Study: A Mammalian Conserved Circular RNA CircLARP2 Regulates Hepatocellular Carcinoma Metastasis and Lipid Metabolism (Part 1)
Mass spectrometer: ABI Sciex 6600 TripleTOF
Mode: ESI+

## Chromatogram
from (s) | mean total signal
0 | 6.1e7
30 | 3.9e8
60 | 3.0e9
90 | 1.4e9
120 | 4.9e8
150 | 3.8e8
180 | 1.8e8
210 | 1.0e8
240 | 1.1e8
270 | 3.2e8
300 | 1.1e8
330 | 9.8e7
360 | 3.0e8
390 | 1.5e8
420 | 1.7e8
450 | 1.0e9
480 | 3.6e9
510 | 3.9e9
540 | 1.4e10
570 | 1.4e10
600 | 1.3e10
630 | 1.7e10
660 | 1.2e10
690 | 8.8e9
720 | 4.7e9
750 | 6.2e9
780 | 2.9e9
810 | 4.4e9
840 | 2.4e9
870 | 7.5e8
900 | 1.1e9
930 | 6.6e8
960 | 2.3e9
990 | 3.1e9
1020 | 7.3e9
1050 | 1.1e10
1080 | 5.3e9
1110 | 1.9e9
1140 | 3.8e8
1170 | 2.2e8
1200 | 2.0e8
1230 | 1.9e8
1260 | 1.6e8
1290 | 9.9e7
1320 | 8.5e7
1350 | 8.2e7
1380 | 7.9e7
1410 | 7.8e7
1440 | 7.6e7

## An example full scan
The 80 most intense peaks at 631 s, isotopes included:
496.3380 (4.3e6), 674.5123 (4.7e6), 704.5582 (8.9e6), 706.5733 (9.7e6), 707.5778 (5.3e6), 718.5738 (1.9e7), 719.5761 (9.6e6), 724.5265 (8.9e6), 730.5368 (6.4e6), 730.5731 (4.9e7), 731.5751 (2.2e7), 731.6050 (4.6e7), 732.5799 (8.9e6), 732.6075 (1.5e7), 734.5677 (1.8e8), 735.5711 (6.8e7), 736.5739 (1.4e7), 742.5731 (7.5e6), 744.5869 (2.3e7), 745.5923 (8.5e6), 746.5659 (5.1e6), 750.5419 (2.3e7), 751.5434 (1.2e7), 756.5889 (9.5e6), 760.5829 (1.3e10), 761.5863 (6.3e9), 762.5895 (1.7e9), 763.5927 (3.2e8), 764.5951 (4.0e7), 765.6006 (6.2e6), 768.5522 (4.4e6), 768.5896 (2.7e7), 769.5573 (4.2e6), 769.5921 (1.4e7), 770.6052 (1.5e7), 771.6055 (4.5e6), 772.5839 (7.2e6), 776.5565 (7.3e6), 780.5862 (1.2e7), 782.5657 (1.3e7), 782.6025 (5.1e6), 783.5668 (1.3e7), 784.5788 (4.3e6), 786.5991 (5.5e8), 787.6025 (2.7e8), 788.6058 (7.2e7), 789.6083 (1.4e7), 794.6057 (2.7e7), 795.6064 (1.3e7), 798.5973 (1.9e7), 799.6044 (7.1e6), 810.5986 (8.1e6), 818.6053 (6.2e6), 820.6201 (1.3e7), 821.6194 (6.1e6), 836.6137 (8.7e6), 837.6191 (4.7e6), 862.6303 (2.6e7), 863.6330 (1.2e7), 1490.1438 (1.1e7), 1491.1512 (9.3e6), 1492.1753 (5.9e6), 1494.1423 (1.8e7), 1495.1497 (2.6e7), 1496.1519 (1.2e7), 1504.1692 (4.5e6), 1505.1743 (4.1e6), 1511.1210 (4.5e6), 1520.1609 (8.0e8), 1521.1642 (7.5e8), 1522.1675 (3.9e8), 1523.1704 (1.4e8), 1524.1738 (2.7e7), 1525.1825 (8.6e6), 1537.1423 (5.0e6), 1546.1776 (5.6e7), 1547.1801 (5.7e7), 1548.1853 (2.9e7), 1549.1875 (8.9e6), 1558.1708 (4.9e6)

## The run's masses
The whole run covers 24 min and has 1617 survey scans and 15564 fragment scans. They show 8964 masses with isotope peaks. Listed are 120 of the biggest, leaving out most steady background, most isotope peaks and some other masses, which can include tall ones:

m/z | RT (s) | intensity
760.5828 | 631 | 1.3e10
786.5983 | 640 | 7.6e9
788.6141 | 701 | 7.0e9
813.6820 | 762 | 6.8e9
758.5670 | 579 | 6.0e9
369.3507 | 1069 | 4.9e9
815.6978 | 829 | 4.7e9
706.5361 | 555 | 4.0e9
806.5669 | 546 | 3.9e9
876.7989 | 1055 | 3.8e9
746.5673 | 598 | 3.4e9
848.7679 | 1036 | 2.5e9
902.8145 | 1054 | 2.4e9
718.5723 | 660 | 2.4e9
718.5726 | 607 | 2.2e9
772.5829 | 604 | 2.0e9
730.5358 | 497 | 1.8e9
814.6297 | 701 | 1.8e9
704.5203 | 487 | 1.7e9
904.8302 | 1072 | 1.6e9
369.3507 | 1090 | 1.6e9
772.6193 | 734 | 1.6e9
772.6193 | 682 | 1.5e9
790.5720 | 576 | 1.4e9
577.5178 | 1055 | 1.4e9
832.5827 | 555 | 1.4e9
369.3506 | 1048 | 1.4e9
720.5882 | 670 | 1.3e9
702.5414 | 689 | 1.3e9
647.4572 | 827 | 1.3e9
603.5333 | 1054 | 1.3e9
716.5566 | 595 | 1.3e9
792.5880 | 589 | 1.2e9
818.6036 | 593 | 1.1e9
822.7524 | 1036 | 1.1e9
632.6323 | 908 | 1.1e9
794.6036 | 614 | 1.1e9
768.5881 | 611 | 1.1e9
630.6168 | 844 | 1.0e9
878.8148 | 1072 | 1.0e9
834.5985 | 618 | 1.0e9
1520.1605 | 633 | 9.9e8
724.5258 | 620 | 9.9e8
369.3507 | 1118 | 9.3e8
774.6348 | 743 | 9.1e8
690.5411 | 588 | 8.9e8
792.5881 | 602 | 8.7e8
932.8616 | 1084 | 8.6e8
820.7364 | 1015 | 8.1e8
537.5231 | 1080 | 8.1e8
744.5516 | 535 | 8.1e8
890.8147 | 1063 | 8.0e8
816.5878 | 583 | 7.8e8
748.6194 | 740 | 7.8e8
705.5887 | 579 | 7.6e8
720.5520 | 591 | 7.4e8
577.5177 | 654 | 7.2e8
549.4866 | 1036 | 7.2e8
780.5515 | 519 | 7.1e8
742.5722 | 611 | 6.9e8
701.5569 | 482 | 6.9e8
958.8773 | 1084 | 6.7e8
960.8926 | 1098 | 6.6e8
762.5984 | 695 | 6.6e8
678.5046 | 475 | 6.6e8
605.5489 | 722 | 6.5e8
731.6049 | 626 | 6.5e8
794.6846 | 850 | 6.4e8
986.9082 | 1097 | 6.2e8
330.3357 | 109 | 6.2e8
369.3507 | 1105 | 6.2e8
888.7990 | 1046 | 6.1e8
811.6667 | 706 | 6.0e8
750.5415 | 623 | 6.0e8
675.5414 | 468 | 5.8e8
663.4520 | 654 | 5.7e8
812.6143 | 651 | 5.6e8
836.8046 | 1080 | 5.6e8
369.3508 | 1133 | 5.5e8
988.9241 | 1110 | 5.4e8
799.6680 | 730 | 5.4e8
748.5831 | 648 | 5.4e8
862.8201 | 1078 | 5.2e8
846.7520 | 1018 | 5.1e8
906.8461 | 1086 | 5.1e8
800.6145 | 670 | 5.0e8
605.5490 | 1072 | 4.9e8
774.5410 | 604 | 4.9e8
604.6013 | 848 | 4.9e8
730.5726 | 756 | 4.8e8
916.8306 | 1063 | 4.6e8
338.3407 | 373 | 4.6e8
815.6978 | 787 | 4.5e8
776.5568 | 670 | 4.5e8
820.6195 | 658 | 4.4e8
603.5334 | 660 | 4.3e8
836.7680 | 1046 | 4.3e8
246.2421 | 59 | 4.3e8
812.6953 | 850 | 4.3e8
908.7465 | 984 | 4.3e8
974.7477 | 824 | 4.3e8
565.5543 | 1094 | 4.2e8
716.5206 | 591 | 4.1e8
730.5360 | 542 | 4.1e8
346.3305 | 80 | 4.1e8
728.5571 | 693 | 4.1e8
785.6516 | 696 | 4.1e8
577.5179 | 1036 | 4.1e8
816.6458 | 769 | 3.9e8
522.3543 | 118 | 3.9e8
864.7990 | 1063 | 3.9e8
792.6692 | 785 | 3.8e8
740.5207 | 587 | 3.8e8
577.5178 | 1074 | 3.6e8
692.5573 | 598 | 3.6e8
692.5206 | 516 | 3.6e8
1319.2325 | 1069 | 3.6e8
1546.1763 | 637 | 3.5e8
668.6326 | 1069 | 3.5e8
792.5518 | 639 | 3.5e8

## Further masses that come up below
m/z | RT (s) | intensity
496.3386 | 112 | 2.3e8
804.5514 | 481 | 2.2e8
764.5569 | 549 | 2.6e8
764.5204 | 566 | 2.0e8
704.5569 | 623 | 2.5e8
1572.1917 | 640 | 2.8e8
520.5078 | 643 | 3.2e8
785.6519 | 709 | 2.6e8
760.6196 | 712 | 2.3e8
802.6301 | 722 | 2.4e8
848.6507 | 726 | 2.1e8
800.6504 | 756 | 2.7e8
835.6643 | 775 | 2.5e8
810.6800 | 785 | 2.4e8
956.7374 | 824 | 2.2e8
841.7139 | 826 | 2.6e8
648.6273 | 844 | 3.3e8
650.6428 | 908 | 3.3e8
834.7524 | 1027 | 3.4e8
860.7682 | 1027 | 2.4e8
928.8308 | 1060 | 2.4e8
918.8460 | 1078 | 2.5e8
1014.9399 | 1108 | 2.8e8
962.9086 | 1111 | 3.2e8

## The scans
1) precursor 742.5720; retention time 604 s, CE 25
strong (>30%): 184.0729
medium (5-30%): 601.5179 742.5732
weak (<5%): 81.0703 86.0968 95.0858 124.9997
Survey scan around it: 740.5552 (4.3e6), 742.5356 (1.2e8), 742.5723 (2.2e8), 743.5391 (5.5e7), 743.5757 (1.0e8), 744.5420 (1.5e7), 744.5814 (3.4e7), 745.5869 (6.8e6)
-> ether phosphatidylcholine; PC O-34:3; C42H80NO7P; [M+H]+. Sum composition; the individual chains are not resolved.
Peaks: m/z 184.0729 C5H15NO4P+; m/z 601.5179 C39H69O4+; m/z 742.5732 C42H81NO7P+ (precursor)

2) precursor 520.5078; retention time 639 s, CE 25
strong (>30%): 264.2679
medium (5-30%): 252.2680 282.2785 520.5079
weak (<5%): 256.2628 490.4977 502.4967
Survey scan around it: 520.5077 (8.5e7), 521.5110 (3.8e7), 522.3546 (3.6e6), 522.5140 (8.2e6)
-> Fragments are those of a ceramide. Mass fits Cer 18:1;O2/16:0, C34H67NO3, as [M+H-H2O]+. Double-bond positions are not determined.
Peaks: m/z 252.2680 C17H34N+; m/z 264.2679 C18H34N+; m/z 282.2785 C18H36NO+; m/z 520.5079 C34H66NO2+ (precursor)

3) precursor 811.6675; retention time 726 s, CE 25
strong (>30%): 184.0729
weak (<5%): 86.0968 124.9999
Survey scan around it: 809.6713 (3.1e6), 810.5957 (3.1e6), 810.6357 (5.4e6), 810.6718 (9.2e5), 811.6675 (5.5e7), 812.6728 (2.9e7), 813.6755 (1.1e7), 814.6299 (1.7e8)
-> [M+H]+ of SM 42:3;O2, C47H91N2O6P. (p = 1.00).
Peaks: m/z 184.0729 C5H15NO4P+

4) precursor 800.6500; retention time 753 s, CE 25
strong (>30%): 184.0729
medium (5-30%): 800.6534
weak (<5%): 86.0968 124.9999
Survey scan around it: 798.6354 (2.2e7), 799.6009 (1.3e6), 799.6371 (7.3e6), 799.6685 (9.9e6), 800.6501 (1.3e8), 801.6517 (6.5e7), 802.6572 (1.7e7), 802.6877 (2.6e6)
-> Likely the lipid PC O-38:2 (C46H90NO7P, [M+H]+). (p = 0.89).
Peaks: m/z 184.0729 C5H15NO4P+; m/z 800.6534 C46H91NO7P+ (precursor)

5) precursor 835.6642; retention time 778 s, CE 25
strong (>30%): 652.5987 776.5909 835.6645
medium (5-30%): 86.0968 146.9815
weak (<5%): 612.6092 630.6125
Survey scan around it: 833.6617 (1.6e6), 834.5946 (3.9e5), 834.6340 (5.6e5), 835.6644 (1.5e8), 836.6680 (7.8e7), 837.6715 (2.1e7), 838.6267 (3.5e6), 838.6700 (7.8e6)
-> [M+Na]+ of SM 42:2;O2, C47H93N2O6P. (p = 0.96).
Peaks: m/z 86.0968 C5H12N+; m/z 146.9815 C2H5NaO4P+; m/z 652.5987 C42H79NNaO2+; m/z 776.5909 C44H84NNaO6P+ loss of C3H9N; m/z 835.6645 C47H93N2NaO6P+ (precursor)

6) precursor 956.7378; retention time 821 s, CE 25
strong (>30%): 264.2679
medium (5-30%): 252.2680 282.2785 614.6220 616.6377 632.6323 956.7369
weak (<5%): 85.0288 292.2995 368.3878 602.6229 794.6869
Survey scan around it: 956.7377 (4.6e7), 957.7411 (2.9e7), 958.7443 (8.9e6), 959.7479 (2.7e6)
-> Tentatively the lipid Hex2Cer 42:1;O2 (C54H103NO13, [M+H-H2O]+). (p = 0.67).
Peaks: m/z 252.2680 C17H34N+; m/z 264.2679 C18H34N+; m/z 282.2785 C18H36NO+; m/z 614.6220 C42H80NO+; m/z 616.6377 C42H82NO+; m/z 956.7369 C54H102NO12+ (precursor)

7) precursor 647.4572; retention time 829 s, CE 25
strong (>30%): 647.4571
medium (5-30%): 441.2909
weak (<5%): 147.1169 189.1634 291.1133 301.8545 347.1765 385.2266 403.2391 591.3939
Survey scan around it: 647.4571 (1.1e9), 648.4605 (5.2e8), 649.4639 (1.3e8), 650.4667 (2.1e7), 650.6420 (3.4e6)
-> Tentatively Irgafos 168, CC(C)(C)c1ccc(OP(Oc2ccc(C(C)(C)C)cc2C(C)(C)C)Oc2ccc(C(C)(C)C)cc2C(C)(C)C)c(C(C)(C)C)c1 or a related isomer (C42H63O3P, [M+H]+). (p = 0.54).
Peaks: m/z 147.1169 C11H15+; m/z 189.1634 C14H21+; m/z 347.1765 C20H28O3P+; m/z 403.2391 C24H36O3P+; m/z 647.4571 C42H64O3P+ (precursor)
Structure candidates for C42H63O3P [M+H]+, most likely first: 31% Irgafos 168, CC(C)(C)c1ccc(OP(Oc2ccc(C(C)(C)C)cc2C(C)(C)C)Oc2ccc(C(C)(C)C)cc2C(C)(C)C)c(C(C)(C)C)c1; 7% tris(3,5-ditert-butylphenyl) phosphite, CC(C)(C)c1cc(OP(Oc2cc(C(C)(C)C)cc(C(C)(C)C)c2)Oc2cc(C(C)(C)C)cc(C(C)(C)C)c2)cc(C(C)(C)C)c1; 62% not listed

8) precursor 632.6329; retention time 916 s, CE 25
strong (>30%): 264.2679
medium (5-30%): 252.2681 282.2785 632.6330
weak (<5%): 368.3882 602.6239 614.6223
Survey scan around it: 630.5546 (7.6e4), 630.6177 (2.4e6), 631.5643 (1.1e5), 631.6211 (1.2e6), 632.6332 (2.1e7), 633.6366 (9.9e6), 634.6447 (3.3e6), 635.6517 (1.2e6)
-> Level 3: Cer 18:1;O2/24:0 | C42H83NO3 | [M+H-H2O]+. Double-bond positions are not determined.
Peaks: m/z 252.2681 C17H34N+; m/z 264.2679 C18H34N+; m/z 282.2785 C18H36NO+; m/z 614.6223 C42H80NO+ loss of H2O; m/z 632.6330 C42H82NO2+ (precursor)

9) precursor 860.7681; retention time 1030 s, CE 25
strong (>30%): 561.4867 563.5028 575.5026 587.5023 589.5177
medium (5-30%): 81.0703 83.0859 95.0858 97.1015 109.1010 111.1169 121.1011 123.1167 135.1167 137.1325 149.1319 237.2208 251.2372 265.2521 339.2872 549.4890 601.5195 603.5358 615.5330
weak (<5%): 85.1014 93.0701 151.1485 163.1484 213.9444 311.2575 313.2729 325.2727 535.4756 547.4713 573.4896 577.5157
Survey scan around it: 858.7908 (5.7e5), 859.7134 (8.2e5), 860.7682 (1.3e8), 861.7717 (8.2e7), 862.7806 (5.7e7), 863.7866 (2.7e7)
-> Level 3: TG 51:3 | C54H98O6 | [M+NH4]+.
Peaks: m/z 81.0703 C6H9+; m/z 83.0859 C6H11+; m/z 85.1014 C6H13+; m/z 95.0858 C7H11+; m/z 97.1015 C7H13+; m/z 109.1010 C8H13+; m/z 111.1169 C8H15+; m/z 121.1011 C9H13+; m/z 123.1167 C9H15+; m/z 135.1167 C10H15+; m/z 137.1325 C10H17+; m/z 149.1319 C11H17+; m/z 237.2208 C16H29O+; m/z 251.2372 C17H31O+; m/z 265.2521 C18H33O+; m/z 311.2575 C19H35O3+; m/z 549.4890 C35H65O4+; m/z 561.4867 C36H65O4+; m/z 563.5028 C36H67O4+; m/z 575.5026 C37H67O4+; m/z 587.5023 C38H67O4+; m/z 589.5177 C38H69O4+; m/z 601.5195 C39H69O4+; m/z 603.5358 C39H71O4+

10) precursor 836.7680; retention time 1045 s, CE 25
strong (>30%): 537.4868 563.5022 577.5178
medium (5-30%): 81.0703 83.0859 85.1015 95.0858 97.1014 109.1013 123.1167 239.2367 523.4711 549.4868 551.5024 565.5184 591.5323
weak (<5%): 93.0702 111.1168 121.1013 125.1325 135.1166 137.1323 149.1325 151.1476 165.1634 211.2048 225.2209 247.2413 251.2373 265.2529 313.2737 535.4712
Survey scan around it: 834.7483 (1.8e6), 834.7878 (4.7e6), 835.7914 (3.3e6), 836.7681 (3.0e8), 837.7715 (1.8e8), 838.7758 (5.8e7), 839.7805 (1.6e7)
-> Level 3: TG 49:1 | C52H98O6 | [M+NH4]+. Only the total of carbons and double bonds is known.
Peaks: m/z 81.0703 C6H9+; m/z 83.0859 C6H11+; m/z 85.1015 C6H13+; m/z 95.0858 C7H11+; m/z 97.1014 C7H13+; m/z 109.1013 C8H13+; m/z 111.1168 C8H15+; m/z 123.1167 C9H15+; m/z 239.2367 C16H31O+; m/z 265.2529 C18H33O+; m/z 523.4711 C33H63O4+; m/z 537.4868 C34H65O4+; m/z 549.4868 C35H65O4+; m/z 551.5024 C35H67O4+; m/z 563.5022 C36H67O4+; m/z 565.5184 C36H69O4+; m/z 577.5178 C37H69O4+

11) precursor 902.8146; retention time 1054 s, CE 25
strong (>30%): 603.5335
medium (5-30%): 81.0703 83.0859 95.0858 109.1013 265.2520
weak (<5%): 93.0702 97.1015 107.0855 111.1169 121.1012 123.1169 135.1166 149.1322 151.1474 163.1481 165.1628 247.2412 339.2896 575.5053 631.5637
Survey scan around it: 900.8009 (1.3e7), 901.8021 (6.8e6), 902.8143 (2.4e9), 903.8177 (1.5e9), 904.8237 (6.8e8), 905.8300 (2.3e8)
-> Level 3: TG 54:3 | C57H104O6 | [M+NH4]+.
Peaks: m/z 81.0703 C6H9+; m/z 83.0859 C6H11+; m/z 95.0858 C7H11+; m/z 97.1015 C7H13+; m/z 109.1013 C8H13+; m/z 121.1012 C9H13+; m/z 135.1166 C10H15+; m/z 265.2520 C18H33O+; m/z 603.5335 C39H71O4+

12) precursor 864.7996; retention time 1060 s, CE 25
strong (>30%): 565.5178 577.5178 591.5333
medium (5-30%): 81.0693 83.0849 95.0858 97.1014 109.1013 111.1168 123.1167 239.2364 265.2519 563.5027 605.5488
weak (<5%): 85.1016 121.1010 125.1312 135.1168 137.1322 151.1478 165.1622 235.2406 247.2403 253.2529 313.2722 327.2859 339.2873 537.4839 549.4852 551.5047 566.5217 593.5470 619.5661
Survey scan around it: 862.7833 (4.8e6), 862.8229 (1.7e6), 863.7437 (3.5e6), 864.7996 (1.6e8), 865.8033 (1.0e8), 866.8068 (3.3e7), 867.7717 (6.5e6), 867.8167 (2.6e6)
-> Level 3: TG 51:1 | C54H102O6 | [M+NH4]+.
Peaks: m/z 81.0693 C6H9+; m/z 83.0849 C6H11+; m/z 85.1016 C6H13+; m/z 95.0858 C7H11+; m/z 97.1014 C7H13+; m/z 109.1013 C8H13+; m/z 111.1168 C8H15+; m/z 123.1167 C9H15+; m/z 137.1322 C10H17+; m/z 239.2364 C16H31O+; m/z 265.2519 C18H33O+; m/z 563.5027 C36H67O4+; m/z 565.5178 C36H69O4+; m/z 577.5178 C37H69O4+; m/z 591.5333 C38H71O4+

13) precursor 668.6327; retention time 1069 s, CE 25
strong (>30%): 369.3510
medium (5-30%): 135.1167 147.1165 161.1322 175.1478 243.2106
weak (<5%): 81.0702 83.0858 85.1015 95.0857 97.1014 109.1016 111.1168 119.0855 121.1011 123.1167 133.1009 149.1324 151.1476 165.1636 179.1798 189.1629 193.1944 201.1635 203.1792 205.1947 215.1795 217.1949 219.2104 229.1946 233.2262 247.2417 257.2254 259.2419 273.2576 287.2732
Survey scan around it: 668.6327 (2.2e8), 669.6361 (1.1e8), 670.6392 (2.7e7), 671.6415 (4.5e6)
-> Level 3: CE 18:1 | C45H78O2 | [M+NH4]+.
Peaks: m/z 95.0857 C7H11+; m/z 109.1016 C8H13+; m/z 135.1167 C10H15+; m/z 147.1165 C11H15+; m/z 149.1324 C11H17+; m/z 161.1322 C12H17+; m/z 175.1478 C13H19+; m/z 203.1792 C15H23+; m/z 243.2106 C18H27+; m/z 259.2419 C19H31+; m/z 369.3510 C27H45+

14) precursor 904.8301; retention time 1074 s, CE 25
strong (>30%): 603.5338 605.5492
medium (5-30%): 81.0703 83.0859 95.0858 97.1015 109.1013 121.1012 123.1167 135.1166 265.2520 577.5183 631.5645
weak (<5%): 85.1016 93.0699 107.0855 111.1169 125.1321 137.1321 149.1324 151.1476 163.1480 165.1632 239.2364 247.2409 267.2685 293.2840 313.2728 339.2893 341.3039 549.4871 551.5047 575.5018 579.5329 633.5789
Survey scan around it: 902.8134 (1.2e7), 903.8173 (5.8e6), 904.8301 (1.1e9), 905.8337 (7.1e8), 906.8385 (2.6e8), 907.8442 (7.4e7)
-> Level 3: TG 54:2 | C57H106O6 | [M+NH4]+. Only the total of carbons and double bonds is known.
Peaks: m/z 81.0703 C6H9+; m/z 83.0859 C6H11+; m/z 85.1016 C6H13+; m/z 95.0858 C7H11+; m/z 97.1015 C7H13+; m/z 109.1013 C8H13+; m/z 111.1169 C8H15+; m/z 121.1012 C9H13+; m/z 123.1167 C9H15+; m/z 135.1166 C10H15+; m/z 265.2520 C18H33O+; m/z 577.5183 C37H69O4+; m/z 603.5338 C39H71O4+; m/z 605.5492 C39H73O4+; m/z 631.5645 C41H75O4+

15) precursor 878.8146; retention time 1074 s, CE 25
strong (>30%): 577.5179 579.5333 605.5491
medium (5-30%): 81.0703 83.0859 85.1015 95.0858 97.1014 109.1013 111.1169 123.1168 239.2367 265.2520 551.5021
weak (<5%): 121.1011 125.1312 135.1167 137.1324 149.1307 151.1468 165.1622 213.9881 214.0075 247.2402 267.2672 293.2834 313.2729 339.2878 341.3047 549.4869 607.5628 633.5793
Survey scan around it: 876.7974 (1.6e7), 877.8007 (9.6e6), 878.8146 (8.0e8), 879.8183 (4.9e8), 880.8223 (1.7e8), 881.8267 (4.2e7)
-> triacylglycerol; TG 52:1; C55H104O6; [M+NH4]+. Only the total of carbons and double bonds is known.
Peaks: m/z 81.0703 C6H9+; m/z 83.0859 C6H11+; m/z 85.1015 C6H13+; m/z 95.0858 C7H11+; m/z 97.1014 C7H13+; m/z 109.1013 C8H13+; m/z 111.1169 C8H15+; m/z 123.1168 C9H15+; m/z 137.1324 C10H17+; m/z 239.2367 C16H31O+; m/z 265.2520 C18H33O+; m/z 551.5021 C35H67O4+; m/z 577.5179 C37H69O4+; m/z 579.5333 C37H71O4+; m/z 605.5491 C39H73O4+

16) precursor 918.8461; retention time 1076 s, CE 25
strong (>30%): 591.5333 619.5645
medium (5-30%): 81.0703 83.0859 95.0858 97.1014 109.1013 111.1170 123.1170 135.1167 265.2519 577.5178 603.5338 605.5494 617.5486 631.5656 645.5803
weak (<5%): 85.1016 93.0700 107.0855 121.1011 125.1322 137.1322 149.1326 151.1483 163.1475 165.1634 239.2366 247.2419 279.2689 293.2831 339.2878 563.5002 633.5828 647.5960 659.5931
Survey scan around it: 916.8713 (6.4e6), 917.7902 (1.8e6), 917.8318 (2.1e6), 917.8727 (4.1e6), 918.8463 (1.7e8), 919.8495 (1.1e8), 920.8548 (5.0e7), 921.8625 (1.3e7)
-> Lipid: TG 55:2 (C58H108O6, [M+NH4]+). Sum composition; the individual chains are not resolved.
Peaks: m/z 81.0703 C6H9+; m/z 83.0859 C6H11+; m/z 95.0858 C7H11+; m/z 97.1014 C7H13+; m/z 109.1013 C8H13+; m/z 111.1170 C8H15+; m/z 121.1011 C9H13+; m/z 123.1170 C9H15+; m/z 135.1167 C10H15+; m/z 265.2519 C18H33O+; m/z 577.5178 C37H69O4+; m/z 591.5333 C38H71O4+; m/z 603.5338 C39H71O4+; m/z 605.5494 C39H73O4+; m/z 631.5656 C41H75O4+; m/z 633.5828 C41H77O4+; m/z 645.5803 C42H77O4+

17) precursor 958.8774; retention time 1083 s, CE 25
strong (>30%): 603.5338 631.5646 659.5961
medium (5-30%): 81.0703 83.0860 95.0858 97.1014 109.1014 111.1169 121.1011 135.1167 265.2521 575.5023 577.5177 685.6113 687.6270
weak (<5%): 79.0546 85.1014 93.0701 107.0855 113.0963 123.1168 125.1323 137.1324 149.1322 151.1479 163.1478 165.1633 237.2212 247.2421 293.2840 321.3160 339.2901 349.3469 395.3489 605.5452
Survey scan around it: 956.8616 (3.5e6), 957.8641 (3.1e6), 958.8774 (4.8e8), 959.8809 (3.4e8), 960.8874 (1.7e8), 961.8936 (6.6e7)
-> Level 3: TG 58:3 | C61H112O6 | [M+NH4]+.
Peaks: m/z 81.0703 C6H9+; m/z 83.0860 C6H11+; m/z 95.0858 C7H11+; m/z 97.1014 C7H13+; m/z 109.1014 C8H13+; m/z 111.1169 C8H15+; m/z 121.1011 C9H13+; m/z 123.1168 C9H15+; m/z 135.1167 C10H15+; m/z 265.2521 C18H33O+; m/z 575.5023 C37H67O4+; m/z 577.5177 C37H69O4+; m/z 603.5338 C39H71O4+; m/z 631.5646 C41H75O4+; m/z 659.5961 C43H79O4+; m/z 685.6113 C45H81O4+; m/z 687.6270 C45H83O4+

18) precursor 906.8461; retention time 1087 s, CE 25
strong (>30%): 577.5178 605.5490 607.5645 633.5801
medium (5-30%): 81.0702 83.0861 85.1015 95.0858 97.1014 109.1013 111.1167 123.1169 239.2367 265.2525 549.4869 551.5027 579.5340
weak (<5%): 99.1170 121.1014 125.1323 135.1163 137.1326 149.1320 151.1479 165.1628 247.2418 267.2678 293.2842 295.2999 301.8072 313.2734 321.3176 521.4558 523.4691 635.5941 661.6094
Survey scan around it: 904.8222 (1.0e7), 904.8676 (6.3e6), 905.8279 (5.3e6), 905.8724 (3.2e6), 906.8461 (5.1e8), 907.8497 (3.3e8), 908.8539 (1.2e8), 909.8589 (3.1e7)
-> triacylglycerol; TG 54:1; C57H108O6; [M+NH4]+. Sum composition; the individual chains are not resolved.
Peaks: m/z 81.0702 C6H9+; m/z 83.0861 C6H11+; m/z 85.1015 C6H13+; m/z 95.0858 C7H11+; m/z 97.1014 C7H13+; m/z 109.1013 C8H13+; m/z 111.1167 C8H15+; m/z 123.1169 C9H15+; m/z 135.1163 C10H15+; m/z 137.1326 C10H17+; m/z 239.2367 C16H31O+; m/z 265.2525 C18H33O+; m/z 267.2678 C18H35O+; m/z 549.4869 C35H65O4+; m/z 551.5027 C35H67O4+; m/z 577.5178 C37H69O4+; m/z 579.5340 C37H71O4+; m/z 605.5490 C39H73O4+; m/z 607.5645 C39H75O4+; m/z 633.5801 C41H77O4+

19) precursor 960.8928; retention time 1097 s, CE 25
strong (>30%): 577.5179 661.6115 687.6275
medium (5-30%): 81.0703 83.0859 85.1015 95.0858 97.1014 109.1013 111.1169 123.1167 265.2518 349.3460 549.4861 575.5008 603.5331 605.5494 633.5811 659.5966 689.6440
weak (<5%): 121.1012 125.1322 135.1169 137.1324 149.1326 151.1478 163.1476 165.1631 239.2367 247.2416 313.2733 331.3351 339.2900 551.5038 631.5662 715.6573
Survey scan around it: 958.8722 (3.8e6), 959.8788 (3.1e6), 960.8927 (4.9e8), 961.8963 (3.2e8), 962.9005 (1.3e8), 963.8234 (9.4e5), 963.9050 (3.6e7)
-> triacylglycerol; TG 58:2; C61H114O6; [M+NH4]+.
Peaks: m/z 81.0703 C6H9+; m/z 83.0859 C6H11+; m/z 85.1015 C6H13+; m/z 95.0858 C7H11+; m/z 97.1014 C7H13+; m/z 109.1013 C8H13+; m/z 111.1169 C8H15+; m/z 123.1167 C9H15+; m/z 135.1169 C10H15+; m/z 239.2367 C16H31O+; m/z 265.2518 C18H33O+; m/z 349.3460 C24H45O+; m/z 577.5179 C37H69O4+; m/z 605.5494 C39H73O4+; m/z 631.5662 C41H75O4+; m/z 633.5811 C41H77O4+; m/z 659.5966 C43H79O4+; m/z 661.6115 C43H81O4+; m/z 687.6275 C45H83O4+; m/z 689.6440 C45H85O4+

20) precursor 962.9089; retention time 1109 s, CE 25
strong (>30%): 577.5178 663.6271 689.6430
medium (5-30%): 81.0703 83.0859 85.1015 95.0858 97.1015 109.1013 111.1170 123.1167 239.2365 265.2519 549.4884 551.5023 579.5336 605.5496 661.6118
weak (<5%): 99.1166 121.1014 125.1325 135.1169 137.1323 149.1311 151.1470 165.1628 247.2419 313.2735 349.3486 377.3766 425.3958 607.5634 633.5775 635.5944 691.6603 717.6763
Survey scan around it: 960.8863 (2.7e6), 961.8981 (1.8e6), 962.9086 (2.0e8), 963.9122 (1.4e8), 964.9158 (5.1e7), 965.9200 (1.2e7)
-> Lipid: TG 58:1 (C61H116O6, [M+NH4]+). Sum composition; the individual chains are not resolved.
Peaks: m/z 81.0703 C6H9+; m/z 83.0859 C6H11+; m/z 85.1015 C6H13+; m/z 95.0858 C7H11+; m/z 97.1015 C7H13+; m/z 109.1013 C8H13+; m/z 111.1170 C8H15+; m/z 123.1167 C9H15+; m/z 239.2365 C16H31O+; m/z 265.2519 C18H33O+; m/z 549.4884 C35H65O4+; m/z 551.5023 C35H67O4+; m/z 577.5178 C37H69O4+; m/z 579.5336 C37H71O4+; m/z 605.5496 C39H73O4+; m/z 661.6118 C43H81O4+; m/z 663.6271 C43H83O4+; m/z 689.6430 C45H85O4+; m/z 691.6603 C45H87O4+

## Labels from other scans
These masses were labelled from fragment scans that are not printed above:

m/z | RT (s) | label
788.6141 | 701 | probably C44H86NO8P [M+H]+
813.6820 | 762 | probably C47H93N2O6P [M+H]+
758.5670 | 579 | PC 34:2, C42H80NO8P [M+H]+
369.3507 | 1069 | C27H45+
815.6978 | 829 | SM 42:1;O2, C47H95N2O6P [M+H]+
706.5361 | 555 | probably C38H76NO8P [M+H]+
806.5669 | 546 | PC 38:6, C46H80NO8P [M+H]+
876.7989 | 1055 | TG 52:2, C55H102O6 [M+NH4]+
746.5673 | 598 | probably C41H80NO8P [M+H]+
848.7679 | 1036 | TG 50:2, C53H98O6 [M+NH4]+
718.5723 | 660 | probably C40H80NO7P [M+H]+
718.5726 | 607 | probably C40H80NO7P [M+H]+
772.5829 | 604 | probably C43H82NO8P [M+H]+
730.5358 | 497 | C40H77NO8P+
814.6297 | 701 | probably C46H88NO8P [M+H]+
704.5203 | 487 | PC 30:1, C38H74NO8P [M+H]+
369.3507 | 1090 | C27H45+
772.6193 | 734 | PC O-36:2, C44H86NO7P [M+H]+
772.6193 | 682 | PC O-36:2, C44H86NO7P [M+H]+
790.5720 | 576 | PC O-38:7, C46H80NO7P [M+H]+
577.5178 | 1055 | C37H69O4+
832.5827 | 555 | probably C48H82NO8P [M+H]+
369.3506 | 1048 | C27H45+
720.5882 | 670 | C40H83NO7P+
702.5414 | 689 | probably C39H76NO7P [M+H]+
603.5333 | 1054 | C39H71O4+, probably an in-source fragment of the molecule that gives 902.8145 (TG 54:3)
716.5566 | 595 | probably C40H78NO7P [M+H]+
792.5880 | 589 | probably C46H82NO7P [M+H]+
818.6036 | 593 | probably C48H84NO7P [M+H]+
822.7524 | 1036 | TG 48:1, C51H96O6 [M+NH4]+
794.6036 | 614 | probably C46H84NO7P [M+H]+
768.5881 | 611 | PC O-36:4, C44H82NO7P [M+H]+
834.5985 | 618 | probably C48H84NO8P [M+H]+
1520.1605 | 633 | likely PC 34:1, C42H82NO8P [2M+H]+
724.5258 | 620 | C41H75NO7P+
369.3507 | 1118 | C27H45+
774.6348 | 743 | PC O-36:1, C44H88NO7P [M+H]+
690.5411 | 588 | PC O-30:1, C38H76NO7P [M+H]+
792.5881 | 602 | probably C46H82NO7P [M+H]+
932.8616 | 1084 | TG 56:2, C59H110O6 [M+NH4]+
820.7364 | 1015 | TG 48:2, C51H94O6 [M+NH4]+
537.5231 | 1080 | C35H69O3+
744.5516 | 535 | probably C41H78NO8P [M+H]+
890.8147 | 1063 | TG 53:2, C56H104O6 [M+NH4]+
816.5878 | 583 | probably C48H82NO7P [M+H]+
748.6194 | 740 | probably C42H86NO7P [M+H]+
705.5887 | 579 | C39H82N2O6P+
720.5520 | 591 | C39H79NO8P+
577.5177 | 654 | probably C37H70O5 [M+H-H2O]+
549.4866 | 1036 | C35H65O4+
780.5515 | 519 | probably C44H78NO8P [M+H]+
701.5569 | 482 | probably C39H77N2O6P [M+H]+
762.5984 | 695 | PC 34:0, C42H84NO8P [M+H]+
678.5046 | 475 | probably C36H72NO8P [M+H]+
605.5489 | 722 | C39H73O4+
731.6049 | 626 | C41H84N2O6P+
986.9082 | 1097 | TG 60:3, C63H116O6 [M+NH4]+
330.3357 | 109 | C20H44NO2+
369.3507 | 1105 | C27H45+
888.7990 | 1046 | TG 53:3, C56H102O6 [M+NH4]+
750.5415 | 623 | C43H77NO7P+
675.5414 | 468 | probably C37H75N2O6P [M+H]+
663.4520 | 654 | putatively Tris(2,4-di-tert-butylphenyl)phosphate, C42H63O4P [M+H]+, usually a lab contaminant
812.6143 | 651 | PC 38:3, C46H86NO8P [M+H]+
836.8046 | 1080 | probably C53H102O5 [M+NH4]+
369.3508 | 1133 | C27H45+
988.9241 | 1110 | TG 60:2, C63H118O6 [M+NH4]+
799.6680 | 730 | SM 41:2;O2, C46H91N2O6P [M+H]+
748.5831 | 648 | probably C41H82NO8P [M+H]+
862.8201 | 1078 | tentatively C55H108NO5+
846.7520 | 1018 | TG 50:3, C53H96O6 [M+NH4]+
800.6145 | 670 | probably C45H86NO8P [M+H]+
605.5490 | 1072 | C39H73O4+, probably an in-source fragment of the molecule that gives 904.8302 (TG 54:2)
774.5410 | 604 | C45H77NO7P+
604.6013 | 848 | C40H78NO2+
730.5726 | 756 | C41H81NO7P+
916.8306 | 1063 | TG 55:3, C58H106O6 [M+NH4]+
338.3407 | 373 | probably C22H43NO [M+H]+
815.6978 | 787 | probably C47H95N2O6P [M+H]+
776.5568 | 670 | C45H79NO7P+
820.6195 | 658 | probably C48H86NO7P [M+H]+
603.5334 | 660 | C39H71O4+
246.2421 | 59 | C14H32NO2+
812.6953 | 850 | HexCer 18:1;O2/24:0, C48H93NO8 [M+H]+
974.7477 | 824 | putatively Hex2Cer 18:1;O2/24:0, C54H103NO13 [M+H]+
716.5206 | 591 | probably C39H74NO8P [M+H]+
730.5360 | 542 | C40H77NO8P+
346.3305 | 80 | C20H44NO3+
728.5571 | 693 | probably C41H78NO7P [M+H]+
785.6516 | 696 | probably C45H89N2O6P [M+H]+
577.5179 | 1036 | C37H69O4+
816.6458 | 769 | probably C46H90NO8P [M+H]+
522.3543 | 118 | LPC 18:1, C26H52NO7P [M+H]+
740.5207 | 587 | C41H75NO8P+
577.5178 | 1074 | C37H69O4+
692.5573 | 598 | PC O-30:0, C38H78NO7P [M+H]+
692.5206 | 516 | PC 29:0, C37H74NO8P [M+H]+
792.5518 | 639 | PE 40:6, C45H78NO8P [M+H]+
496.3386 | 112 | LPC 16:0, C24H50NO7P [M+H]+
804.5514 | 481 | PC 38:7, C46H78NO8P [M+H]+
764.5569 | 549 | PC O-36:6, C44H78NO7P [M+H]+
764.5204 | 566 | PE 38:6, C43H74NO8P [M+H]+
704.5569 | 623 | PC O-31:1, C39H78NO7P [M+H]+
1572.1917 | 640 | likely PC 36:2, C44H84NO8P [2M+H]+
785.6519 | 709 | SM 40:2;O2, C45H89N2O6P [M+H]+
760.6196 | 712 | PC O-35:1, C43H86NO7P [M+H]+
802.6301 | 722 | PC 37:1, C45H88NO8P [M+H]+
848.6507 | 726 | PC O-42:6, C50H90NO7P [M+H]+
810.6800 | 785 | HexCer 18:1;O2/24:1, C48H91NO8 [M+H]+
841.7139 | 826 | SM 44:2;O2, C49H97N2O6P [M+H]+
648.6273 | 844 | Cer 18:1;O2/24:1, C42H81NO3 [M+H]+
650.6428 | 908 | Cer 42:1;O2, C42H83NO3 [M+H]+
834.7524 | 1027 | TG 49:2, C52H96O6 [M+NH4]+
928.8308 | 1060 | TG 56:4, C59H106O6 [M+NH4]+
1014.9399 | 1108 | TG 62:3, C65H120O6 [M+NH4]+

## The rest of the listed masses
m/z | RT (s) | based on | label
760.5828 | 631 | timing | probably [M+H]+ of the molecule that gives 1520.1605 (likely PC 34:1)
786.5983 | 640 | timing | probably [M+H]+ of the molecule that gives 1572.1917 (likely PC 36:2)
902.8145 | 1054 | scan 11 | TG 54:3, C57H104O6 [M+NH4]+
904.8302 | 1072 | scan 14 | TG 54:2, C57H106O6 [M+NH4]+
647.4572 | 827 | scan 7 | tentatively Irgafos 168 or an isomer, C42H63O3P [M+H]+, usually a lab contaminant
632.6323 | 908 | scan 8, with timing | probably [M+H-H2O]+ of the molecule that gives 650.6428 (Cer 42:1;O2)
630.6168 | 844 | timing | probably [M+H-H2O]+ of the molecule that gives 648.6273 (Cer 18:1;O2/24:1)
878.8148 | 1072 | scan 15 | TG 52:1, C55H104O6 [M+NH4]+
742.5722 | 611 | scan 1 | PC O-34:3, C42H80NO7P [M+H]+
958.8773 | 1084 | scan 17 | TG 58:3, C61H112O6 [M+NH4]+
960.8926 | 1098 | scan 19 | TG 58:2, C61H114O6 [M+NH4]+
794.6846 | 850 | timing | probably [M+H-H2O]+ of the molecule that gives 812.6953 (HexCer 18:1;O2/24:0)
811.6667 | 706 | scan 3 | SM 42:3;O2, C47H91N2O6P [M+H]+
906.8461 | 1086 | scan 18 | TG 54:1, C57H108O6 [M+NH4]+
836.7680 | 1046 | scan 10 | TG 49:1, C52H98O6 [M+NH4]+
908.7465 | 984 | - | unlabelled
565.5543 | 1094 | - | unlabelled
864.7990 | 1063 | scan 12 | TG 51:1, C54H102O6 [M+NH4]+
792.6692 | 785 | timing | probably [M+H-H2O]+ of the molecule that gives 810.6800 (HexCer 18:1;O2/24:1)
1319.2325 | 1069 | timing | probably [2M+NH4]+ of the molecule that gives 668.6326 (CE 18:1)
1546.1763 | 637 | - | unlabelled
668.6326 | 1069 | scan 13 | CE 18:1, C45H78O2 [M+NH4]+
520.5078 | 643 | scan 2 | Cer 18:1;O2/16:0, C34H67NO3 [M+H-H2O]+
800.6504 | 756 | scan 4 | likely PC O-38:2, C46H90NO7P [M+H]+
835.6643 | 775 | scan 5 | SM 42:2;O2, C47H93N2O6P [M+Na]+
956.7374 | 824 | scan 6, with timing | probably [M+H-H2O]+ of the molecule that gives 974.7477 (putatively Hex2Cer 18:1;O2/24:0)
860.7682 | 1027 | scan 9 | TG 51:3, C54H98O6 [M+NH4]+
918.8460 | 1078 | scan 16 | TG 55:2, C58H108O6 [M+NH4]+
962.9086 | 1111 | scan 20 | TG 58:1, C61H116O6 [M+NH4]+

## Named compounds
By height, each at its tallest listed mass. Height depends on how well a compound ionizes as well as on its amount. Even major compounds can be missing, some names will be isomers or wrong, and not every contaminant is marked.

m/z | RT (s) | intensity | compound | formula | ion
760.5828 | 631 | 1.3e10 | likely PC 34:1 | C42H82NO8P | probably [M+H]+
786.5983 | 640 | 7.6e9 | likely PC 36:2 | C44H84NO8P | probably [M+H]+
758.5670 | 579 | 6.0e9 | PC 34:2 | C42H80NO8P | [M+H]+
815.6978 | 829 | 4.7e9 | SM 42:1;O2 | C47H95N2O6P | [M+H]+
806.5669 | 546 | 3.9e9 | PC 38:6 | C46H80NO8P | [M+H]+
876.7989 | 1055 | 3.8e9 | TG 52:2 | C55H102O6 | [M+NH4]+
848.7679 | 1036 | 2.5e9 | TG 50:2 | C53H98O6 | [M+NH4]+
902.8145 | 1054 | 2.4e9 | TG 54:3 | C57H104O6 | [M+NH4]+
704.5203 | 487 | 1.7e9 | PC 30:1 | C38H74NO8P | [M+H]+
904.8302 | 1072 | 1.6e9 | TG 54:2 | C57H106O6 | [M+NH4]+
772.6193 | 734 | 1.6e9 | PC O-36:2 | C44H86NO7P | [M+H]+
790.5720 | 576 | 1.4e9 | PC O-38:7 | C46H80NO7P | [M+H]+
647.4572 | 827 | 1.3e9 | tentatively Irgafos 168 or an isomer, usually a lab contaminant | C42H63O3P | [M+H]+
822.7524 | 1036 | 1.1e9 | TG 48:1 | C51H96O6 | [M+NH4]+
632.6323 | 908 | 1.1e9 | Cer 42:1;O2 | C42H83NO3 | probably [M+H-H2O]+
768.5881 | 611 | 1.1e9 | PC O-36:4 | C44H82NO7P | [M+H]+
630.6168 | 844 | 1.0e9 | Cer 18:1;O2/24:1 | C42H81NO3 | probably [M+H-H2O]+
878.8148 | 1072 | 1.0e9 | TG 52:1 | C55H104O6 | [M+NH4]+
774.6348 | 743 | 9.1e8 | PC O-36:1 | C44H88NO7P | [M+H]+
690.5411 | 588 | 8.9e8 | PC O-30:1 | C38H76NO7P | [M+H]+
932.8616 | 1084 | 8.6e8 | TG 56:2 | C59H110O6 | [M+NH4]+
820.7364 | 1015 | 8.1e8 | TG 48:2 | C51H94O6 | [M+NH4]+
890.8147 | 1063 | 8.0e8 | TG 53:2 | C56H104O6 | [M+NH4]+
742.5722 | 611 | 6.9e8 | PC O-34:3 | C42H80NO7P | [M+H]+
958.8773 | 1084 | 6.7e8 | TG 58:3 | C61H112O6 | [M+NH4]+
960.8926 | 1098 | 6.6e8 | TG 58:2 | C61H114O6 | [M+NH4]+
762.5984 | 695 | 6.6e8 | PC 34:0 | C42H84NO8P | [M+H]+
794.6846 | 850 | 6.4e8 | HexCer 18:1;O2/24:0 | C48H93NO8 | probably [M+H-H2O]+
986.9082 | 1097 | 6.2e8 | TG 60:3 | C63H116O6 | [M+NH4]+
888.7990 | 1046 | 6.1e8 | TG 53:3 | C56H102O6 | [M+NH4]+
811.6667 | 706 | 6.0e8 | SM 42:3;O2 | C47H91N2O6P | [M+H]+
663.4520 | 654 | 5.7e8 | putatively Tris(2,4-di-tert-butylphenyl)phosphate, usually a lab contaminant | C42H63O4P | [M+H]+
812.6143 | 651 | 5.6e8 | PC 38:3 | C46H86NO8P | [M+H]+
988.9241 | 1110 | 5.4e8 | TG 60:2 | C63H118O6 | [M+NH4]+
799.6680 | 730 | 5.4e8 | SM 41:2;O2 | C46H91N2O6P | [M+H]+
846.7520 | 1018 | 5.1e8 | TG 50:3 | C53H96O6 | [M+NH4]+
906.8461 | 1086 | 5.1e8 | TG 54:1 | C57H108O6 | [M+NH4]+
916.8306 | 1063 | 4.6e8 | TG 55:3 | C58H106O6 | [M+NH4]+
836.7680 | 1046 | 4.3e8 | TG 49:1 | C52H98O6 | [M+NH4]+
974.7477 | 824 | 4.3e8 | putatively Hex2Cer 18:1;O2/24:0 | C54H103NO13 | [M+H]+
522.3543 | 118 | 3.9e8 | LPC 18:1 | C26H52NO7P | [M+H]+
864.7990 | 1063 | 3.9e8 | TG 51:1 | C54H102O6 | [M+NH4]+
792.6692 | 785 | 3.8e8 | HexCer 18:1;O2/24:1 | C48H91NO8 | probably [M+H-H2O]+
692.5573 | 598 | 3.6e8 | PC O-30:0 | C38H78NO7P | [M+H]+
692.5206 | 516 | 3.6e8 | PC 29:0 | C37H74NO8P | [M+H]+
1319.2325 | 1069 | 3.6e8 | CE 18:1 | C45H78O2 | probably [2M+NH4]+
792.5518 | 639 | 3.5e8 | PE 40:6 | C45H78NO8P | [M+H]+
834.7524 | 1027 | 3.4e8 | TG 49:2 | C52H96O6 | [M+NH4]+
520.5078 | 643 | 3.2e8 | Cer 18:1;O2/16:0 | C34H67NO3 | [M+H-H2O]+
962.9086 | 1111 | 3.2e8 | TG 58:1 | C61H116O6 | [M+NH4]+
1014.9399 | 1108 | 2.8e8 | TG 62:3 | C65H120O6 | [M+NH4]+
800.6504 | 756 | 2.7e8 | likely PC O-38:2 | C46H90NO7P | [M+H]+
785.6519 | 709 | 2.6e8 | SM 40:2;O2 | C45H89N2O6P | [M+H]+
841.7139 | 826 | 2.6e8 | SM 44:2;O2 | C49H97N2O6P | [M+H]+
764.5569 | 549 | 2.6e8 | PC O-36:6 | C44H78NO7P | [M+H]+
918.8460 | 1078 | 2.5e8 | TG 55:2 | C58H108O6 | [M+NH4]+
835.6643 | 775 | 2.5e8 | SM 42:2;O2 | C47H93N2O6P | [M+Na]+
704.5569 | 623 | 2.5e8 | PC O-31:1 | C39H78NO7P | [M+H]+
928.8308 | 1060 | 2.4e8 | TG 56:4 | C59H106O6 | [M+NH4]+
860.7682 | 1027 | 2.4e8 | TG 51:3 | C54H98O6 | [M+NH4]+
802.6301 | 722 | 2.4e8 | PC 37:1 | C45H88NO8P | [M+H]+
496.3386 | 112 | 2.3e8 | LPC 16:0 | C24H50NO7P | [M+H]+
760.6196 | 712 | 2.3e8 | PC O-35:1 | C43H86NO7P | [M+H]+
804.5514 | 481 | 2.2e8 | PC 38:7 | C46H78NO8P | [M+H]+
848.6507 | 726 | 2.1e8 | PC O-42:6 | C50H90NO7P | [M+H]+
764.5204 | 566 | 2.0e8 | PE 38:6 | C43H74NO8P | [M+H]+